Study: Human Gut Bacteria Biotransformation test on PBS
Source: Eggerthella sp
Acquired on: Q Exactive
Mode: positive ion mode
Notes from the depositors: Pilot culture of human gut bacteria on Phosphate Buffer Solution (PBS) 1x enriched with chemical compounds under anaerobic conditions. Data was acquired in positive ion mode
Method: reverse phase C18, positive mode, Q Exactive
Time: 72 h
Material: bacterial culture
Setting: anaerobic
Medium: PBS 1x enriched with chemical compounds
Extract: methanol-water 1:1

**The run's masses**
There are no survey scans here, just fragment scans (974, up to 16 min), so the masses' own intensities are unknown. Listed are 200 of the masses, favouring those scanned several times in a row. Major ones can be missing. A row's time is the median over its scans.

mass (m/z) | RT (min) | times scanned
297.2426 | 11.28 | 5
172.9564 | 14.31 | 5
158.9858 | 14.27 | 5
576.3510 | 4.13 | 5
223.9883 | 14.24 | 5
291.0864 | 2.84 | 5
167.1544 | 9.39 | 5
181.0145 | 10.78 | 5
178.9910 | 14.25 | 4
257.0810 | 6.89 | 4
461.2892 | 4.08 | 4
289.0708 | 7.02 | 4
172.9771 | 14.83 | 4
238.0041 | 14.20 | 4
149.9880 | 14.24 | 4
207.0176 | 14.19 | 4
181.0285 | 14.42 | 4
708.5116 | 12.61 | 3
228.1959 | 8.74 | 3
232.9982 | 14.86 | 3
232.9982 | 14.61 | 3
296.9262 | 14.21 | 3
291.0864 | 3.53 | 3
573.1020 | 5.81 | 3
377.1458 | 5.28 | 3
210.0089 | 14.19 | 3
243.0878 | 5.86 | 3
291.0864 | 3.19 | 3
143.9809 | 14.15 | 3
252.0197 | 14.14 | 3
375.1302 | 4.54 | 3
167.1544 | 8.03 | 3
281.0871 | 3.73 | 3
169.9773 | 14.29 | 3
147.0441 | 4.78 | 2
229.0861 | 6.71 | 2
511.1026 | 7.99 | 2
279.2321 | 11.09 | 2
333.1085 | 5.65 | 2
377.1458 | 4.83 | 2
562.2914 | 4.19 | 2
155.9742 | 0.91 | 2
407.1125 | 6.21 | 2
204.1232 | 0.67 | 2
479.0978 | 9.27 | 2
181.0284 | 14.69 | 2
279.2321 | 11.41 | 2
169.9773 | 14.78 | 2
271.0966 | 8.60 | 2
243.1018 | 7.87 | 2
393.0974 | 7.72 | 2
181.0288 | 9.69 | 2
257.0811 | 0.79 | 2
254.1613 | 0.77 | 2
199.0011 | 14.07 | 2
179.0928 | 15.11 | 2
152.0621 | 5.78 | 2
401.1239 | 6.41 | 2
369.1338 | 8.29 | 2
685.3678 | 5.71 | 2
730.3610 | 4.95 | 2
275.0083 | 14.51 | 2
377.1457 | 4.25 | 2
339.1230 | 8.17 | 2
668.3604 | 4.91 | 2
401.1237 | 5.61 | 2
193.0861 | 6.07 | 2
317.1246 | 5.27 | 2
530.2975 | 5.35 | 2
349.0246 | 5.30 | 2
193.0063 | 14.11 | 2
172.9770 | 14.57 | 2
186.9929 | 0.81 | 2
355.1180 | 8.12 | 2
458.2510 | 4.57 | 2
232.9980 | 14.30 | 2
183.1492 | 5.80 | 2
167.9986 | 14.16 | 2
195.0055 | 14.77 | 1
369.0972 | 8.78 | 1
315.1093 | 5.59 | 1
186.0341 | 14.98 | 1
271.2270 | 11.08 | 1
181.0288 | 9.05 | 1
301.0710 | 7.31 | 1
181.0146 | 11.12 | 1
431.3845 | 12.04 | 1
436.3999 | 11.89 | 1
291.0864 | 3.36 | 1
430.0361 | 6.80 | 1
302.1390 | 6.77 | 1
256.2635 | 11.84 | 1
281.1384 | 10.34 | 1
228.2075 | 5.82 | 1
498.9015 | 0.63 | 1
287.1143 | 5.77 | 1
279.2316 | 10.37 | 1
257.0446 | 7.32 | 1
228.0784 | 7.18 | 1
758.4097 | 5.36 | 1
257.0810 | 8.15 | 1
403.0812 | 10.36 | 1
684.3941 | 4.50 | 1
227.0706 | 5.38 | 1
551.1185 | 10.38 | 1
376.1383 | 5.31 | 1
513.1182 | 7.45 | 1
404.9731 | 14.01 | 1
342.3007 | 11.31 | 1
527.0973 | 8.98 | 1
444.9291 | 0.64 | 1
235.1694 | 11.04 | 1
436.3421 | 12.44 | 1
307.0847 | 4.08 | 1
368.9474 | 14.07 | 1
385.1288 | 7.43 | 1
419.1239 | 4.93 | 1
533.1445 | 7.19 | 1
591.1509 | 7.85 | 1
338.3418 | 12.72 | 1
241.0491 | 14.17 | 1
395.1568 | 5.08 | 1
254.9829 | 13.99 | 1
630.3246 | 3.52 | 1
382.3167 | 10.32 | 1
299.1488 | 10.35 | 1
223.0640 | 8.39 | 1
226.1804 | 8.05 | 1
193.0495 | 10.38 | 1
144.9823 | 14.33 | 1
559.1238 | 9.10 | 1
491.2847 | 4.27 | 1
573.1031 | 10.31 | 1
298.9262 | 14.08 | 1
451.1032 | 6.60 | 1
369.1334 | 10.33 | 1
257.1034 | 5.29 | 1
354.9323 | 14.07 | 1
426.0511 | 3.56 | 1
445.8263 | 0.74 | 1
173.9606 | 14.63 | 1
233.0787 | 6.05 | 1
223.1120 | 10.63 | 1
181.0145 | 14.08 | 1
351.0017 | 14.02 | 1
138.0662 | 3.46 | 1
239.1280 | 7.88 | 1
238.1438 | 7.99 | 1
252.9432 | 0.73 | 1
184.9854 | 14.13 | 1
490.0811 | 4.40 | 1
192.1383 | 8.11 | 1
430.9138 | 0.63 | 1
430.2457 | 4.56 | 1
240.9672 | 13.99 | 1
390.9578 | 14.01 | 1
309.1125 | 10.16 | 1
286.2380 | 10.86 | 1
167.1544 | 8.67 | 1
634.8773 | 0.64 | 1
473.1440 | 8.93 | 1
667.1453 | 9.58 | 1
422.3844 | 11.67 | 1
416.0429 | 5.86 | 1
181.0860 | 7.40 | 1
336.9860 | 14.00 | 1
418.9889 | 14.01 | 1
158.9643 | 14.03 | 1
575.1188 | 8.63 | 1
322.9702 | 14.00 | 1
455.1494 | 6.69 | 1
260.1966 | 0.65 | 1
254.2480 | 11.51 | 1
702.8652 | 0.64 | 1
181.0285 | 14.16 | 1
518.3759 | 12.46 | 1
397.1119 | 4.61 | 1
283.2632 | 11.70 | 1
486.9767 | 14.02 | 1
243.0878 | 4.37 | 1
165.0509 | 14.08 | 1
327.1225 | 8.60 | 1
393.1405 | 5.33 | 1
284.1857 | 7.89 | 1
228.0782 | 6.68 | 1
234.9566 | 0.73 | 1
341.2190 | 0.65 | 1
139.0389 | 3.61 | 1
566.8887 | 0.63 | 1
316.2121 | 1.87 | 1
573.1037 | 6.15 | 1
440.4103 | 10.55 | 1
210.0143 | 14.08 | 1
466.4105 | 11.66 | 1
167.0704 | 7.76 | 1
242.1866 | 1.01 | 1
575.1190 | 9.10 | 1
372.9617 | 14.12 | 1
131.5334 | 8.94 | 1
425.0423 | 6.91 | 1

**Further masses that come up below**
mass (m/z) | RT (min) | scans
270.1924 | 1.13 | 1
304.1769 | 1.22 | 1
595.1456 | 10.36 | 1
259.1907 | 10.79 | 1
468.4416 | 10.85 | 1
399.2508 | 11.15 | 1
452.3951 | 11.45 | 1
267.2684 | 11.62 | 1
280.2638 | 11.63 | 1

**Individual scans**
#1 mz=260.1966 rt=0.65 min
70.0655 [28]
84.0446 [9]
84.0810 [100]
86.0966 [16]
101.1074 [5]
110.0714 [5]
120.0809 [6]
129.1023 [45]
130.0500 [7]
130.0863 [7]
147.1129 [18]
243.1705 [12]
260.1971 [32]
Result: Level 3: C12H25N3O3 | [M+H]+ | H-Lys-Leu-OH or isomer | CC(C)CC(NC(=O)C(N)CCCCN)C(=O)O Ambiguous: Lysyl-Isoleucine (CCC(C)C(NC(=O)C(N)CCCCN)C(=O)O) fits too. Class: Carboxylic acids and derivatives.
Peaks:
- m/z 84.0446 C4H6NO+
- m/z 84.0810 C5H10N+
- m/z 86.0966 C5H12N+
- m/z 101.1074 C5H13N2+
- m/z 120.0809 C8H10N+
- m/z 129.1023 C6H13N2O+
- m/z 130.0500 C5H8NO3+
- m/z 130.0863 C6H12NO2+
- m/z 147.1129 C6H15N2O2+
- m/z 243.1705 C12H23N2O3+ loss of NH3
- m/z 260.1971 C12H26N3O3+ precursor

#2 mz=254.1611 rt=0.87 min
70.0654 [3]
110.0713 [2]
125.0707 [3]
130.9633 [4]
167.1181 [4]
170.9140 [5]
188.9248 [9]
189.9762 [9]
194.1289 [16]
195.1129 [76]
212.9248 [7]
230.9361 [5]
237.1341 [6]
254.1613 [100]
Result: [M+H]+ of C11H19N5O2; a weak lead is Verpacamide A, NC(N)=NCCCC1NC(=O)C2CCCN2C1=O or something close to it. (p = 0.69). Likely class: Carboxylic acids and derivatives.
Peaks:
- m/z 167.1181 C9H15N2O+ loss of C2H5N3O
- m/z 194.1289 C10H16N3O+ loss of CH4N2O
- m/z 195.1129 C10H15N2O2+ loss of CH5N3
- m/z 237.1341 C11H17N4O2+ loss of NH3
- m/z 254.1613 C11H20N5O2+ precursor

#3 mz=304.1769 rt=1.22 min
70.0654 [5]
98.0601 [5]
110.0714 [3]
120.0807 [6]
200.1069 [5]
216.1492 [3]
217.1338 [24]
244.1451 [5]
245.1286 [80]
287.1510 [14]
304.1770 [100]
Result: Likely N=C(N)NCCCC1NC(=O)C(Cc2ccccc2)NC1=O or a close isomer (C15H21N5O2, [M+H]+). (p = 0.74). Likely class: Carboxylic acids and derivatives.
Peaks:
- m/z 70.0654 C4H8N+
- m/z 98.0601 C5H8NO+
- m/z 120.0807 C8H10N+
- m/z 200.1069 C13H14NO+
- m/z 217.1338 C13H17N2O+ loss of C2H5N3O
- m/z 244.1451 C14H18N3O+ loss of CH4N2O
- m/z 245.1286 C14H17N2O2+ loss of CH5N3
- m/z 287.1510 C15H19N4O2+ loss of NH3
- m/z 304.1770 C15H22N5O2+ precursor

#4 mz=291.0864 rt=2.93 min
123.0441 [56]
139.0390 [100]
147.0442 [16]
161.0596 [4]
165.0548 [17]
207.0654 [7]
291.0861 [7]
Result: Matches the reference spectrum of epicatechin. Formula C15H14O6, ion [M+H]+, structure Oc1cc(O)c2c(c1)OC(c1ccc(O)c(O)c1)C(O)C2. The spectrum does not separate it from 3`,4,4`,5,7-Pentahydroxyflavan (Oc1cc(O)c2c(c1)OC(c1ccc(O)c(O)c1)CC2O). (Phenylpropanoids and polyketides / Flavonoids).
Peaks:
- m/z 123.0441 C7H7O2+
- m/z 139.0390 C7H7O3+
- m/z 147.0442 C9H7O2+
- m/z 161.0596 C10H9O2+
- m/z 165.0548 C9H9O3+
- m/z 207.0654 C11H11O4+ loss of C4H4O2
- m/z 291.0861 C15H15O6+ precursor

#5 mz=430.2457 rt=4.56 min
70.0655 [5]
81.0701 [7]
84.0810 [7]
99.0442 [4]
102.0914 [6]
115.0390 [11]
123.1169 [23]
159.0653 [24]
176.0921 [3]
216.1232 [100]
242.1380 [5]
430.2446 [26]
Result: Likely COC(=O)CCC(=O)OCCN1C(C)(C)CC(OC(=O)CCC(=O)OC)CC1(C)C (C21H35NO8, [M+H]+). (p = 0.77). Likely class: Carboxylic acids and derivatives.
Peaks:
- m/z 70.0655 C4H8N+
- m/z 81.0701 C6H9+
- m/z 84.0810 C5H10N+ tetrahydropyridinium (piperidine type)
- m/z 99.0442 C5H7O2+
- m/z 102.0914 C5H12NO+
- m/z 115.0390 C5H7O3+ from *C(=O)CCC(=O)OC
- m/z 123.1169 C9H15+
- m/z 159.0653 C7H11O4+ from *CCOC(=O)CCC(=O)OC
- m/z 216.1232 C10H18NO4+
- m/z 242.1380 C12H20NO4+
- m/z 430.2446 C21H36NO8+ precursor
Candidates for C21H35NO8 [M+H]+, with the chance of each:
- COC(=O)CCC(=O)OCCN1C(C)(C)CC(OC(=O)CCC(=O)OC)CC1(C)C: 77%
- something else: 23%

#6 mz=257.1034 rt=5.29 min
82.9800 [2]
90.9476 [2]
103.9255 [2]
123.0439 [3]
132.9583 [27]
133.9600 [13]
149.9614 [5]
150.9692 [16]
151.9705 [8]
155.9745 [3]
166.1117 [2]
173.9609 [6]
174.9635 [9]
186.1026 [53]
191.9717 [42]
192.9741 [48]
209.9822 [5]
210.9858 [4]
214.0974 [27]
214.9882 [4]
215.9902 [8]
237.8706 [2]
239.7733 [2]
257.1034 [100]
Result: Likely Lumiflavin, Cc1cc2nc3c(O)nc(=O)nc-3n(C)c2cc1C (C13H12N4O2, [M+H]+).

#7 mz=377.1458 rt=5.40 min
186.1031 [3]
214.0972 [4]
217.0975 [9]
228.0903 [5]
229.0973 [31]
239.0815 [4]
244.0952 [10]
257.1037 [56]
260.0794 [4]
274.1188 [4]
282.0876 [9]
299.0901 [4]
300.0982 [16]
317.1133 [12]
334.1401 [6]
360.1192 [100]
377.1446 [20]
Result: Likely Riboflavin, Cc1cc2nc3c(=O)[nH]c(=O)nc-3n(CC(O)C(O)C(O)CO)c2cc1C (C17H20N4O6, [M+H]+). (p = 0.83). Likely class: Pteridines and derivatives.
Peaks:
- m/z 214.0972 C12H12N3O+
- m/z 217.0975 C12H13N2O2+
- m/z 229.0973 C13H13N2O2+
- m/z 239.0815 C14H11N2O2+
- m/z 257.1037 C13H13N4O2+ from *Cn1c2nc(=O)[nH]c(=O)c-2nc2cc(C)c(C)cc21
- m/z 282.0876 C15H12N3O3+
- m/z 300.0982 C15H14N3O4+ loss of C2H7NO2
- m/z 317.1133 C16H17N2O5+ loss of CH4N2O
- m/z 334.1401 C16H20N3O5+ loss of HNCO
- m/z 360.1192 C17H18N3O6+ loss of NH3
- m/z 377.1446 C17H21N4O6+ precursor
Candidates for C17H20N4O6 [M+H]+, with the chance of each:
- Riboflavin, Cc1cc2nc3c(=O)[nH]c(=O)nc-3n(CC(O)C(O)C(O)CO)c2cc1C: 83%
- something else: 17%

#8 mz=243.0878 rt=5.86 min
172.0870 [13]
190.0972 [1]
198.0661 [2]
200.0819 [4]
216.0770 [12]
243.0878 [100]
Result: Putatively lumichrome (C12H10N4O2, [M+H]+): Cc1cc2nc3nc(O)nc(O)c3nc2cc1C Isomers are not excluded. Belongs to Organoheterocyclic compounds / Pteridines and derivatives.
Peaks:
- m/z 172.0870 C10H10N3+ loss of C2HNO2
- m/z 198.0661 C11H8N3O+ loss of CH3NO
- m/z 200.0819 C11H10N3O+ loss of HNCO
- m/z 216.0770 C11H10N3O2+ loss of HCN
- m/z 243.0878 C12H11N4O2+ precursor

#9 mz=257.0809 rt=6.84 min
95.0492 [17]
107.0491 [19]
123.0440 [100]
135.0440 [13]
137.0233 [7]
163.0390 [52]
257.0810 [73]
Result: C15H12O4, seen as [M+H]+. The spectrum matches Dihydrodaidzein, O=C1c2ccc(O)cc2OCC1c1ccc(O)cc1 (MSI level 2). Class: Phenylpropanoids and polyketides > Isoflavonoids.
Peaks:
- m/z 95.0492 C6H7O+ from *c1ccc(O)cc1
- m/z 107.0491 C7H7O+
- m/z 123.0440 C7H7O2+
- m/z 135.0440 C8H7O2+
- m/z 137.0233 C7H5O3+
- m/z 163.0390 C9H7O3+ from *C1COc2cc(O)ccc2C1=O
- m/z 257.0810 C15H13O4+ precursor

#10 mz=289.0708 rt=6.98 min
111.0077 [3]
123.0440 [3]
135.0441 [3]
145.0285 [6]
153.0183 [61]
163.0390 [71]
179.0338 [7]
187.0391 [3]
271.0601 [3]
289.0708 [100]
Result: [M+H]+ of Eriodictyol (C15H12O6); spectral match. O=C1CC(c2ccc(O)c(O)c2)Oc2cc(O)cc(O)c21 Could also be O=C1c2cc(O)cc(O)c2OCC1c1ccc(O)c(O)c1. Belongs to Phenylpropanoids and polyketides > Flavonoids.
Peaks:
- m/z 111.0077 C5H3O3+
- m/z 123.0440 C7H7O2+
- m/z 135.0441 C8H7O2+
- m/z 145.0285 C9H5O2+
- m/z 153.0183 C7H5O4+
- m/z 163.0390 C9H7O3+
- m/z 179.0338 C9H7O4+
- m/z 187.0391 C11H7O3+
- m/z 271.0601 C15H11O5+ loss of H2O
- m/z 289.0708 C15H13O6+ precursor

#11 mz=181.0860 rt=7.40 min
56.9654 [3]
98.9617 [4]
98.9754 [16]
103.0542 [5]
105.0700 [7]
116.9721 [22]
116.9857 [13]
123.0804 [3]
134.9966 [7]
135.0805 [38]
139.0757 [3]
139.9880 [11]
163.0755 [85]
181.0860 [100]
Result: Tentative: 1-acetyl-2,4-dimethoxybenzene (C10H12O3, [M+H]+), COc1ccc(C(C)=O)c(OC)c1, or a close isomer. (Organic oxygen compounds > Organooxygen compounds).
Peaks:
- m/z 103.0542 C8H7+ loss of C2H6O3
- m/z 105.0700 C8H9+ loss of C2H4O3
- m/z 135.0805 C9H11O+ loss of CH2O2
- m/z 139.0757 C8H11O2+ loss of C2H2O
- m/z 163.0755 C10H11O2+ loss of H2O
- m/z 181.0860 C10H13O3+ precursor

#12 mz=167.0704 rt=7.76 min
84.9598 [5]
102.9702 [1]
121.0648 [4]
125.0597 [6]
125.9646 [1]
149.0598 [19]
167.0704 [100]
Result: Likely Paeonol, COc1ccc(C(C)=O)c(O)c1 (C9H10O3, [M+H]+). (p = 0.80). Likely class: Organooxygen compounds.
Peaks:
- m/z 121.0648 C8H9O+ loss of CH2O2
- m/z 125.0597 C7H9O2+ loss of C2H2O
- m/z 149.0598 C9H9O2+ loss of H2O
- m/z 167.0704 C9H11O3+ precursor
Candidates for C9H10O3 [M+H]+, with the chance of each:
- Paeonol, COc1ccc(C(C)=O)c(O)c1: 80%
- 2'-Hydroxy-5'-methoxyacetophenone, COc1ccc(O)c(C(C)=O)c1: 5%
- COc1cccc(O)c1C(C)=O: 3%
- something else: 12%

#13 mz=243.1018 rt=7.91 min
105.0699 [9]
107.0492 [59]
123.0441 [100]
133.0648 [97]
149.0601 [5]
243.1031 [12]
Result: Neutral formula C15H14O3 ([M+H]+); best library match Equol, SMILES C1c2ccc(O)cc2OCC1c1ccc(O)cc1. Stereochemistry is not determined. Class: Phenylpropanoids and polyketides / Isoflavonoids.
Peaks:
- m/z 105.0699 C8H9+
- m/z 107.0492 C7H7O+ hydroxybenzyl
- m/z 123.0441 C7H7O2+
- m/z 133.0648 C9H9O+
- m/z 149.0601 C9H9O2+ from *C1COc2cc(O)ccc2C1
- m/z 243.1031 C15H15O3+ precursor

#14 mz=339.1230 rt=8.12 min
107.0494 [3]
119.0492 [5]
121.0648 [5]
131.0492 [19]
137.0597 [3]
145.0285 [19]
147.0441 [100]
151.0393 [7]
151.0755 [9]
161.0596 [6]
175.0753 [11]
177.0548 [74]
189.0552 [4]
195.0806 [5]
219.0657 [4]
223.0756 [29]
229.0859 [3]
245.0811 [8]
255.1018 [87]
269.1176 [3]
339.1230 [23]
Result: Putatively Demethoxycurcumin (C20H18O5, [M+H]+): C(=Cc1ccc(O)cc1)C(=O)CC(=O)C=Cc1ccc(O)c(OC)c1. (Diarylheptanoids).
Peaks:
- m/z 107.0494 C7H7O+
- m/z 119.0492 C8H7O+ from *C=Cc1ccc(O)cc1
- m/z 121.0648 C8H9O+ from *C=Cc1ccc(O)cc1
- m/z 131.0492 C9H7O+
- m/z 137.0597 C8H9O2+
- m/z 145.0285 C9H5O2+
- m/z 147.0441 C9H7O2+ coumaroyl acylium
- m/z 151.0393 C8H7O3+
- m/z 151.0755 C9H11O2+
- m/z 161.0596 C10H9O2+ from *CC(=O)C=Cc1ccc(O)cc1
- m/z 175.0753 C11H11O2+
- m/z 177.0548 C10H9O3+ feruloyl acylium
- m/z 189.0552 C11H9O3+
- m/z 195.0806 C14H11O+
- m/z 219.0657 C12H11O4+ from *C(=O)CC(=O)C=Cc1ccc(O)c(OC)c1
- m/z 223.0756 C15H11O2+
- m/z 229.0859 C14H13O3+
- m/z 255.1018 C16H15O3+ loss of C4H4O2
- m/z 269.1176 C17H17O3+ loss of C3H2O2
- m/z 339.1230 C20H19O5+ precursor

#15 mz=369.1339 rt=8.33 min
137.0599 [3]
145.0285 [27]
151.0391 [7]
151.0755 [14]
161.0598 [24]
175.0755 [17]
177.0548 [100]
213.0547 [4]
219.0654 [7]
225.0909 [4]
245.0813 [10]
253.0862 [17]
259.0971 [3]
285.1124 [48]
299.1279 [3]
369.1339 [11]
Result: [M+H]+ of curcumin (C21H20O6); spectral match. COc1cc(C=CC(=O)CC(=O)C=Cc2ccc(O)c(OC)c2)ccc1O Could also be COc1ccc(C=CC(=O)CC(=O)C=Cc2cccc(O)c2OC)cc1O. Compound class: Phenylpropanoids and polyketides > Diarylheptanoids.
Peaks:
- m/z 137.0599 C8H9O2+
- m/z 145.0285 C9H5O2+
- m/z 151.0391 C8H7O3+
- m/z 151.0755 C9H11O2+
- m/z 161.0598 C10H9O2+
- m/z 175.0755 C11H11O2+
- m/z 177.0548 C10H9O3+
- m/z 213.0547 C13H9O3+
- m/z 219.0654 C12H11O4+
- m/z 225.0909 C15H13O2+
- m/z 245.0813 C14H13O4+
- m/z 253.0862 C16H13O3+
- m/z 259.0971 C15H15O4+
- m/z 285.1124 C17H17O4+ loss of C4H4O2
- m/z 299.1279 C18H19O4+ loss of C3H2O2
- m/z 369.1339 C21H21O6+ precursor

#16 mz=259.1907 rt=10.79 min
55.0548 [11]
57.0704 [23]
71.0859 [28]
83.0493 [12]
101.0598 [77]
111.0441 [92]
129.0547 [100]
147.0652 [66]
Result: Likely Mono(2-ethylhexyl) adipate, CCCCC(CC)COC(=O)CCCCC(=O)O or a close isomer (C14H26O4, [M+H]+). (p = 0.83). Likely class: Fatty Acyls.
Peaks:
- m/z 55.0548 C4H7+
- m/z 57.0704 C4H9+
- m/z 71.0859 C5H11+
- m/z 83.0493 C5H7O+
- m/z 101.0598 C5H9O2+
- m/z 111.0441 C6H7O2+
- m/z 129.0547 C6H9O3+
- m/z 147.0652 C6H11O4+
Candidates for C14H26O4 [M+H]+, with the chance of each:
- Mono(2-ethylhexyl) adipate, CCCCC(CC)COC(=O)CCCCC(=O)O: 40%
- Diisobutyl adipate, CC(C)COC(=O)CCCCC(=O)OCC(C)C: 4%
- something else: 56%

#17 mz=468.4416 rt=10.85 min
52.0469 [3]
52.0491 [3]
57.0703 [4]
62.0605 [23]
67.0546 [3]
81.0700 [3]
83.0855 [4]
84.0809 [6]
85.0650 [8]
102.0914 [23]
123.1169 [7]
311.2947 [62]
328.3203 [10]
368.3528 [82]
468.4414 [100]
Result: Likely CCCCCCCCCCCCCCCCCC(=O)OCCN1C(C)(C)CC(O)CC1(C)C or a close isomer (C29H57NO3, [M+H]+). (p = 0.72). Likely class: Fatty Acyls.
Peaks:
- m/z 57.0703 C4H9+
- m/z 62.0605 C2H8NO+
- m/z 81.0700 C6H9+
- m/z 83.0855 C6H11+
- m/z 84.0809 C5H10N+
- m/z 85.0650 C5H9O+
- m/z 102.0914 C5H12NO+
- m/z 123.1169 C9H15+
- m/z 311.2947 C20H39O2+
- m/z 328.3203 C20H42NO2+
- m/z 368.3528 C23H46NO2+
- m/z 468.4414 C29H58NO3+ precursor

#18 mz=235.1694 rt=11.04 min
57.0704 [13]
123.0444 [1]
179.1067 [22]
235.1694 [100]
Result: Likely 3,5-Ditert-butyl-4-hydroxybenzaldehyde, CC(C)(C)c1cc(C=O)cc(C(C)(C)C)c1O (C15H22O2, [M+H]+). (p = 0.88).
Peaks:
- m/z 57.0704 C4H9+ from *C(C)(C)C
- m/z 179.1067 C11H15O2+ from *c1cc(C=O)cc(C(C)(C)C)c1O
- m/z 235.1694 C15H23O2+ precursor
Candidates for C15H22O2 [M+H]+, with the chance of each:
- 3,5-Ditert-butyl-4-hydroxybenzaldehyde, CC(C)(C)c1cc(C=O)cc(C(C)(C)C)c1O: 88%
- 3,5-Di-tert-butylsalicylaldehyde, CC(C)(C)c1cc(C=O)c(O)c(C(C)(C)C)c1: 6%
- something else: 6%

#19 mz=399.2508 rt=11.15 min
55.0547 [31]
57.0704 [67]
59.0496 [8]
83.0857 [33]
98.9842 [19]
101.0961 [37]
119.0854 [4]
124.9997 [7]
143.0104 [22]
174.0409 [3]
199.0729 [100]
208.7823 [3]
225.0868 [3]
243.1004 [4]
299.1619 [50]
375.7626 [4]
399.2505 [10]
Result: Best structure, with high confidence: Tri(butoxyethyl)phosphate, CCCCOCCOP(=O)(OCCOCCCC)OCCOCCCC (C18H39O7P, [M+H]+). (p = 0.97). Likely class: Organic phosphoric acids and derivatives.
Peaks:
- m/z 55.0547 C4H7+
- m/z 57.0704 C4H9+ from *CCCC
- m/z 59.0496 C3H7O+
- m/z 83.0857 C6H11+
- m/z 98.9842 H4O4P+
- m/z 101.0961 C6H13O+ from *CCOCCCC
- m/z 119.0854 C9H11+
- m/z 124.9997 C2H6O4P+
- m/z 143.0104 C2H8O5P+
- m/z 199.0729 C6H16O5P+
- m/z 299.1619 C12H28O6P+ from *OP(=O)(OCCOCCCC)OCCOCCCC
- m/z 399.2505 C18H40O7P+ precursor
Candidates for C18H39O7P [M+H]+, with the chance of each:
- Tri(butoxyethyl)phosphate, CCCCOCCOP(=O)(OCCOCCCC)OCCOCCCC: 97%
- something else: 3%

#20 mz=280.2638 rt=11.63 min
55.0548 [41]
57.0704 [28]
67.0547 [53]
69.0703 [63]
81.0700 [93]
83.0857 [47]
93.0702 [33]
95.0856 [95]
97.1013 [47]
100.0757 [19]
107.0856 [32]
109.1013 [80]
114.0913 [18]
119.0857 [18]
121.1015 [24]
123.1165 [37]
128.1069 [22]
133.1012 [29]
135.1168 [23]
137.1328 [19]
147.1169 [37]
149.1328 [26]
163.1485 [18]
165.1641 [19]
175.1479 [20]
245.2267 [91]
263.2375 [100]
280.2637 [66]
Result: A weak lead: FA 18:2 amide, C18H33NO, [M+H]+. (p = 0.66).
Peaks:
- m/z 55.0548 C4H7+
- m/z 57.0704 C4H9+
- m/z 67.0547 C5H7+
- m/z 69.0703 C5H9+
- m/z 81.0700 C6H9+
- m/z 83.0857 C6H11+
- m/z 93.0702 C7H9+
- m/z 95.0856 C7H11+
- m/z 97.1013 C7H13+
- m/z 100.0757 C5H10NO+
- m/z 107.0856 C8H11+
- m/z 109.1013 C8H13+
- m/z 114.0913 C6H12NO+
- m/z 119.0857 C9H11+
- m/z 121.1015 C9H13+
- m/z 123.1165 C9H15+
- m/z 128.1069 C7H14NO+
- m/z 133.1012 C10H13+
- m/z 135.1168 C10H15+
- m/z 137.1328 C10H17+
- m/z 147.1169 C11H15+
- m/z 149.1328 C11H17+
- m/z 163.1485 C12H19+
- m/z 165.1641 C12H21+
- m/z 245.2267 C18H29+ loss of H2O + NH3
- m/z 263.2375 C18H31O+ loss of NH3
- m/z 280.2637 C18H34NO+ precursor

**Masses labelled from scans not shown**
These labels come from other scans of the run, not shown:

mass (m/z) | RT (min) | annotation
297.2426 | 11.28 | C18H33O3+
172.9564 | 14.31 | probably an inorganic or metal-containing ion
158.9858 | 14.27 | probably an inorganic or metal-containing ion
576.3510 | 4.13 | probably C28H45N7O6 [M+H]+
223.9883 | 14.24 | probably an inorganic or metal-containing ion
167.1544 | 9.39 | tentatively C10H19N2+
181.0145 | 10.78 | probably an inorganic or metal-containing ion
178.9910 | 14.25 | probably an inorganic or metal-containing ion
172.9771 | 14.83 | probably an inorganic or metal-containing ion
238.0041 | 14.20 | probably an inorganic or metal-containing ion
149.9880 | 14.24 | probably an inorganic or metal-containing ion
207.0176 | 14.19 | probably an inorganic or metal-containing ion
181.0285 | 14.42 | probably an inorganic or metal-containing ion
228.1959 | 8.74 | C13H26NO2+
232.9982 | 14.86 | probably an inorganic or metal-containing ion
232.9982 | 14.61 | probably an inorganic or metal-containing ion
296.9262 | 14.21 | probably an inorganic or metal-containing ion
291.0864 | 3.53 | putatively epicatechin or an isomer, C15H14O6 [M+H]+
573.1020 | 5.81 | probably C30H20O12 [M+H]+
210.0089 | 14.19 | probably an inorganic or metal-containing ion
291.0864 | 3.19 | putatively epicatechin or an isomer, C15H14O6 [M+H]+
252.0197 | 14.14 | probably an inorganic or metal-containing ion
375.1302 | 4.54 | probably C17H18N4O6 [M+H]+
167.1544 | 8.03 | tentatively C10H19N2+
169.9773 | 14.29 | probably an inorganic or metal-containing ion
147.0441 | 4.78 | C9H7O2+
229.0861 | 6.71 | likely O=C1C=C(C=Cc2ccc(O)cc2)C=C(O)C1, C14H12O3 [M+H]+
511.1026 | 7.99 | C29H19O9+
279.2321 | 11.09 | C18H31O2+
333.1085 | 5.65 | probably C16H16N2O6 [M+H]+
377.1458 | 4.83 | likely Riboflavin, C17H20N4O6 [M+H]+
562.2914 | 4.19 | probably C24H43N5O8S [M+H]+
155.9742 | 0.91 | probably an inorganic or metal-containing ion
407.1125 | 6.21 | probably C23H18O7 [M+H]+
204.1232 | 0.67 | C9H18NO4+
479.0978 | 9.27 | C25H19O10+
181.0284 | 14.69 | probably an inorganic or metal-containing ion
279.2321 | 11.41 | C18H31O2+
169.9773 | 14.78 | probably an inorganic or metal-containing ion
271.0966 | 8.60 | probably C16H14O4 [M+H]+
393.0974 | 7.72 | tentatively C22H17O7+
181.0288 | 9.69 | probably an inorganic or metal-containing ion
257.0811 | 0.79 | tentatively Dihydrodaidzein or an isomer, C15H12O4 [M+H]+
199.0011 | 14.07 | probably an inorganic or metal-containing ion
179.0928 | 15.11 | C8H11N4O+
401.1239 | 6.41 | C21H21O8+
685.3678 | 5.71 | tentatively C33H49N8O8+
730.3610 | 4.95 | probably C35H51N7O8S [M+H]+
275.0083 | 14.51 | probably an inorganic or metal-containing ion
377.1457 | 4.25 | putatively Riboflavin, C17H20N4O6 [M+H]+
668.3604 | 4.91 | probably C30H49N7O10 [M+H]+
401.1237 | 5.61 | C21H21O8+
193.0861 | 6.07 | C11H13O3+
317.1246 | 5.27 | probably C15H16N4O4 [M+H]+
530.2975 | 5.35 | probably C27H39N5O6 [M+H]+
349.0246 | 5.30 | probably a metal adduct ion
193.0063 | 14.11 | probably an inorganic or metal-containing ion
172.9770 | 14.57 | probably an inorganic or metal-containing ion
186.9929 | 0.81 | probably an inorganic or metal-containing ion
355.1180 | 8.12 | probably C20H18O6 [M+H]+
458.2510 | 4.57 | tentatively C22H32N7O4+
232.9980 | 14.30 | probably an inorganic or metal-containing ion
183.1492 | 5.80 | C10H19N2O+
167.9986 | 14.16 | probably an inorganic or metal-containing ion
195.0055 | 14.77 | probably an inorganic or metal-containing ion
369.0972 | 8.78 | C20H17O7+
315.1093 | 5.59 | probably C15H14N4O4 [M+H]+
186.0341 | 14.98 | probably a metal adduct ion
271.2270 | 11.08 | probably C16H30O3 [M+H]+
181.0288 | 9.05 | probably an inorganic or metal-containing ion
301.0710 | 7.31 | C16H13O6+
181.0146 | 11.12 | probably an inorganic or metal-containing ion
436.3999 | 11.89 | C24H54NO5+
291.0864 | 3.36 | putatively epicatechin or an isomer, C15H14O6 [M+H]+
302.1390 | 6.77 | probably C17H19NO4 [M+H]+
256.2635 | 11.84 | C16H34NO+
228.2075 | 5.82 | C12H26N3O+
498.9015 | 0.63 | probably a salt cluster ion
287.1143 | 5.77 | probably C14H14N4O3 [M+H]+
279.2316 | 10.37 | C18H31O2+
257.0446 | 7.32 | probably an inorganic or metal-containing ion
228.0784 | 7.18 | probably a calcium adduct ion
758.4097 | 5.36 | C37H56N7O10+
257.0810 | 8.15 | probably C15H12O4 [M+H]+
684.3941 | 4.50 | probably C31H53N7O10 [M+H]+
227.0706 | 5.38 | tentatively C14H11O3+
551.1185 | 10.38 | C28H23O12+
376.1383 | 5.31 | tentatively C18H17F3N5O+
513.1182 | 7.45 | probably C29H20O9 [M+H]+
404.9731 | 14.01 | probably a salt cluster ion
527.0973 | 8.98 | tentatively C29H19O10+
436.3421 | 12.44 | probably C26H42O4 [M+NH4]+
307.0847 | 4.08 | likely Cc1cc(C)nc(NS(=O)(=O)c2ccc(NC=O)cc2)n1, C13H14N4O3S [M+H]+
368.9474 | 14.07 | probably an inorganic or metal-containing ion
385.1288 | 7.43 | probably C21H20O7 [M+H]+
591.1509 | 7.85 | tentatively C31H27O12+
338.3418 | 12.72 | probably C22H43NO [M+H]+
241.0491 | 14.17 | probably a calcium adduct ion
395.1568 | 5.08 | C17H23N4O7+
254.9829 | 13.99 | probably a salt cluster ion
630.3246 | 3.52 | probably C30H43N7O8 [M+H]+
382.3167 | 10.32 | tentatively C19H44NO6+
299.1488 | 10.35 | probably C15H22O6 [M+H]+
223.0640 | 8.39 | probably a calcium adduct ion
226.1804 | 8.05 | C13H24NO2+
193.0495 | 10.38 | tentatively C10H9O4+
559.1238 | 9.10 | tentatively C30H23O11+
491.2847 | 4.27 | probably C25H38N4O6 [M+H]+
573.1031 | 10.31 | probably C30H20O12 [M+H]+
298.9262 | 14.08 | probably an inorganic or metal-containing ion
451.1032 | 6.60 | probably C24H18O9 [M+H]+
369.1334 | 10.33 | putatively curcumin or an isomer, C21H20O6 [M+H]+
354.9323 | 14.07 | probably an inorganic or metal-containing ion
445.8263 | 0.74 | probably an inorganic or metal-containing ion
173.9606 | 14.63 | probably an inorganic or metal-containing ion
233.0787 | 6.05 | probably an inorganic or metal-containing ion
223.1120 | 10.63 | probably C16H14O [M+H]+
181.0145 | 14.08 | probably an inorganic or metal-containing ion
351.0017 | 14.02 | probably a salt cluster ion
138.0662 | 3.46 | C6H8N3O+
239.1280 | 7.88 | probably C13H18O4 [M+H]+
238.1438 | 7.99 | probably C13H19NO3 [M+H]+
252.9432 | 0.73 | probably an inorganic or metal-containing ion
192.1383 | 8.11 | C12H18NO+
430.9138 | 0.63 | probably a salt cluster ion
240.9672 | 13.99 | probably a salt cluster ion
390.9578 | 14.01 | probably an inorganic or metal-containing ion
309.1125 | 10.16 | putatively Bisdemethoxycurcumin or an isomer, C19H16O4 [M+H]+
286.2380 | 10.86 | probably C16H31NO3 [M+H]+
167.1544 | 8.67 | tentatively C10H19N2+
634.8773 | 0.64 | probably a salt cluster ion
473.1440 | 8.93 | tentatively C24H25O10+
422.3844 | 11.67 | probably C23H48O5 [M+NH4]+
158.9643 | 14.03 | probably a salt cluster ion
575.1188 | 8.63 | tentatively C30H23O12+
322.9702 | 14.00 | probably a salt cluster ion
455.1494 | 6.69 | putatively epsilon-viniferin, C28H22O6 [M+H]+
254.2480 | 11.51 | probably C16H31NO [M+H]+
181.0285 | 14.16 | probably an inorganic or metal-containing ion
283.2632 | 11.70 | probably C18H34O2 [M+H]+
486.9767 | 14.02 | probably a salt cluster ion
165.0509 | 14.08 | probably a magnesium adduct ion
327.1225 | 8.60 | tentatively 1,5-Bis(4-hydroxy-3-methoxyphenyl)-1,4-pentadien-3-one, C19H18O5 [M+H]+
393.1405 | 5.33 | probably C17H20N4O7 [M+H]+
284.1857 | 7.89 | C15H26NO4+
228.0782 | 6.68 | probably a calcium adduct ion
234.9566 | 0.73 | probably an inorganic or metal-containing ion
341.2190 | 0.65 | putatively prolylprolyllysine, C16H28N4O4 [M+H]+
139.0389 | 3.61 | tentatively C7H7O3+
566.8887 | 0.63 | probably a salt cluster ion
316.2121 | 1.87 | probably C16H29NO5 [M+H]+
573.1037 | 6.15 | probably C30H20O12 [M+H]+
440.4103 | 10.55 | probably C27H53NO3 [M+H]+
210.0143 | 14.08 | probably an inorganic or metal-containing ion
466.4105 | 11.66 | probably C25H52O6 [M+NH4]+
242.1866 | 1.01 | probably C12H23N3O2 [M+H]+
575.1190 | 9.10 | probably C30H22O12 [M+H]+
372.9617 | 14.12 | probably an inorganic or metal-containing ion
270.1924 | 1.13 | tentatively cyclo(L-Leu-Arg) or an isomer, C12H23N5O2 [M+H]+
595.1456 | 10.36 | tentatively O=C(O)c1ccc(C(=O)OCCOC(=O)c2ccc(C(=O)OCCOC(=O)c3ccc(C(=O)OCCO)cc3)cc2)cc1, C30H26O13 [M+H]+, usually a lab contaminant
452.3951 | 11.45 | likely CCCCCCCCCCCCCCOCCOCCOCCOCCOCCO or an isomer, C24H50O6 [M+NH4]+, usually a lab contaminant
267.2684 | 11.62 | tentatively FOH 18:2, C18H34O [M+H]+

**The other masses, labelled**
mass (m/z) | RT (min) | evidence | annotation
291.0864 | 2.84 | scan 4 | putatively epicatechin or an isomer, C15H14O6 [M+H]+
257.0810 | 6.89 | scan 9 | putatively Dihydrodaidzein, C15H12O4 [M+H]+
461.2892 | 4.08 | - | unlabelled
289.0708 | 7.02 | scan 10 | putatively Eriodictyol or an isomer, C15H12O6 [M+H]+
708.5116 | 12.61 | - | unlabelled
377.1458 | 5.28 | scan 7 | likely Riboflavin, C17H20N4O6 [M+H]+
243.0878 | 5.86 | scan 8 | putatively lumichrome, C12H10N4O2 [M+H]+
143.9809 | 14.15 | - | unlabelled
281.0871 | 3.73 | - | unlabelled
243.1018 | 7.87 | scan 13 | putatively Equol, C15H14O3 [M+H]+
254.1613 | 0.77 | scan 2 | tentatively Verpacamide A or an isomer, C11H19N5O2 [M+H]+
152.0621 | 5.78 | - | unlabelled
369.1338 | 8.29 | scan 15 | putatively curcumin or an isomer, C21H20O6 [M+H]+
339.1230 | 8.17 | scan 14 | putatively Demethoxycurcumin, C20H18O5 [M+H]+
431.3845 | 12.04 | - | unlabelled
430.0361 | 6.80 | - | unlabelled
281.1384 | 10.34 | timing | probably [M+H-H2O]+ of the molecule that gives 299.1488 (C15H22O6)
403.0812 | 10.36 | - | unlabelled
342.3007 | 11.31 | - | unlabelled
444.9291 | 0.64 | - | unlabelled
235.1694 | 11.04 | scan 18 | likely 3,5-Ditert-butyl-4-hydroxybenzaldehyde, C15H22O2 [M+H]+, usually a lab contaminant
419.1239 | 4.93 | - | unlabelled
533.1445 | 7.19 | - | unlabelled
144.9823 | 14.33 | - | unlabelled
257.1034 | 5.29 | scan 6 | likely Lumiflavin, C13H12N4O2 [M+H]+
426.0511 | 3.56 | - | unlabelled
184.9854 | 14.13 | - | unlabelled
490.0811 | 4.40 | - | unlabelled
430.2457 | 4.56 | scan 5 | likely COC(=O)CCC(=O)OCCN1C(C)(C)CC(OC(=O)CCC(=O)OC)CC1(C)C, C21H35NO8 [M+H]+, usually a lab contaminant
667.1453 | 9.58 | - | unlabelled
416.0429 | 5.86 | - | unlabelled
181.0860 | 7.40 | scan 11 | tentatively 1-acetyl-2,4-dimethoxybenzene or an isomer, C10H12O3 [M+H]+
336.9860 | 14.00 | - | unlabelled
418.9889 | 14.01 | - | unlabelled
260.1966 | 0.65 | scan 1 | tentatively H-Lys-Leu-OH or an isomer, C12H25N3O3 [M+H]+
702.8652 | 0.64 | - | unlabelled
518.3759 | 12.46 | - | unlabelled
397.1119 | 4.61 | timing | probably [M+Na]+ of the molecule that gives 375.1302 (C17H18N4O6)
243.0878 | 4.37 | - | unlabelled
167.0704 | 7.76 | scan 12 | likely Paeonol, C9H10O3 [M+H]+
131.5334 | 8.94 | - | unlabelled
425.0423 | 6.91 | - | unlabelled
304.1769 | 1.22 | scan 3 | likely N=C(N)NCCCC1NC(=O)C(Cc2ccccc2)NC1=O or an isomer, C15H21N5O2 [M+H]+
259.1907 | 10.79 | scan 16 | likely Mono(2-ethylhexyl) adipate or an isomer, C14H26O4 [M+H]+, usually a lab contaminant
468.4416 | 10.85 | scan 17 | likely CCCCCCCCCCCCCCCCCC(=O)OCCN1C(C)(C)CC(O)CC1(C)C or an isomer, C29H57NO3 [M+H]+, usually a lab contaminant
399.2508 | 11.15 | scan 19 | Tri(butoxyethyl)phosphate, C18H39O7P [M+H]+, usually a lab contaminant
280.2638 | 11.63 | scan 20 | tentatively FA 18:2 amide, C18H33NO [M+H]+

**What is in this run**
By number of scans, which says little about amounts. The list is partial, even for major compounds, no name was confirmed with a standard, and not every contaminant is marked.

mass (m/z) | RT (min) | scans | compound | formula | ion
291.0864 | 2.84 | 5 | putatively epicatechin or an isomer | C15H14O6 | [M+H]+
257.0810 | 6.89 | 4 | putatively Dihydrodaidzein | C15H12O4 | [M+H]+
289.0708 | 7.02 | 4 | putatively Eriodictyol or an isomer | C15H12O6 | [M+H]+
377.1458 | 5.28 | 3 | likely Riboflavin | C17H20N4O6 | [M+H]+
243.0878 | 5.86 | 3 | putatively lumichrome | C12H10N4O2 | [M+H]+
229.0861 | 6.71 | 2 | likely O=C1C=C(C=Cc2ccc(O)cc2)C=C(O)C1 | C14H12O3 | [M+H]+
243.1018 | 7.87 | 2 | putatively Equol | C15H14O3 | [M+H]+
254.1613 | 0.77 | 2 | tentatively Verpacamide A or an isomer | C11H19N5O2 | [M+H]+
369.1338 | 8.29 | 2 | putatively curcumin or an isomer | C21H20O6 | [M+H]+
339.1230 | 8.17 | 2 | putatively Demethoxycurcumin | C20H18O5 | [M+H]+
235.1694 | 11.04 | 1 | likely 3,5-Ditert-butyl-4-hydroxybenzaldehyde, usually a lab contaminant | C15H22O2 | [M+H]+
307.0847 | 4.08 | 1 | likely Cc1cc(C)nc(NS(=O)(=O)c2ccc(NC=O)cc2)n1 | C13H14N4O3S | [M+H]+
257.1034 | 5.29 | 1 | likely Lumiflavin | C13H12N4O2 | [M+H]+
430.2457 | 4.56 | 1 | likely COC(=O)CCC(=O)OCCN1C(C)(C)CC(OC(=O)CCC(=O)OC)CC1(C)C, usually a lab contaminant | C21H35NO8 | [M+H]+
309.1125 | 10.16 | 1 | putatively Bisdemethoxycurcumin or an isomer | C19H16O4 | [M+H]+
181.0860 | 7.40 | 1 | tentatively 1-acetyl-2,4-dimethoxybenzene or an isomer | C10H12O3 | [M+H]+
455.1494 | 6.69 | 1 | putatively epsilon-viniferin | C28H22O6 | [M+H]+
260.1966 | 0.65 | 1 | tentatively H-Lys-Leu-OH or an isomer | C12H25N3O3 | [M+H]+
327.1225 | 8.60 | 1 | tentatively 1,5-Bis(4-hydroxy-3-methoxyphenyl)-1,4-pentadien-3-one | C19H18O5 | [M+H]+
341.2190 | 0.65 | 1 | putatively prolylprolyllysine | C16H28N4O4 | [M+H]+
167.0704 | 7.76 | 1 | likely Paeonol | C9H10O3 | [M+H]+
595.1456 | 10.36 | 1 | tentatively O=C(O)c1ccc(C(=O)OCCOC(=O)c2ccc(C(=O)OCCOC(=O)c3ccc(C(=O)OCCO)cc3)cc2)cc1, usually a lab contaminant | C30H26O13 | [M+H]+
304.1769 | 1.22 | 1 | likely N=C(N)NCCCC1NC(=O)C(Cc2ccccc2)NC1=O or an isomer | C15H21N5O2 | [M+H]+
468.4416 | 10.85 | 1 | likely CCCCCCCCCCCCCCCCCC(=O)OCCN1C(C)(C)CC(O)CC1(C)C or an isomer, usually a lab contaminant | C29H57NO3 | [M+H]+
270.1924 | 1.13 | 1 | tentatively cyclo(L-Leu-Arg) or an isomer | C12H23N5O2 | [M+H]+
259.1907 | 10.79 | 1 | likely Mono(2-ethylhexyl) adipate or an isomer, usually a lab contaminant | C14H26O4 | [M+H]+
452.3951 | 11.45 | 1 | likely CCCCCCCCCCCCCCOCCOCCOCCOCCOCCO or an isomer, usually a lab contaminant | C24H50O6 | [M+NH4]+
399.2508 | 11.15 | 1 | Tri(butoxyethyl)phosphate, usually a lab contaminant | C18H39O7P | [M+H]+
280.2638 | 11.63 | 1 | tentatively FA 18:2 amide | C18H33NO | [M+H]+
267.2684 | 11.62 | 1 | tentatively FOH 18:2 | C18H34O | [M+H]+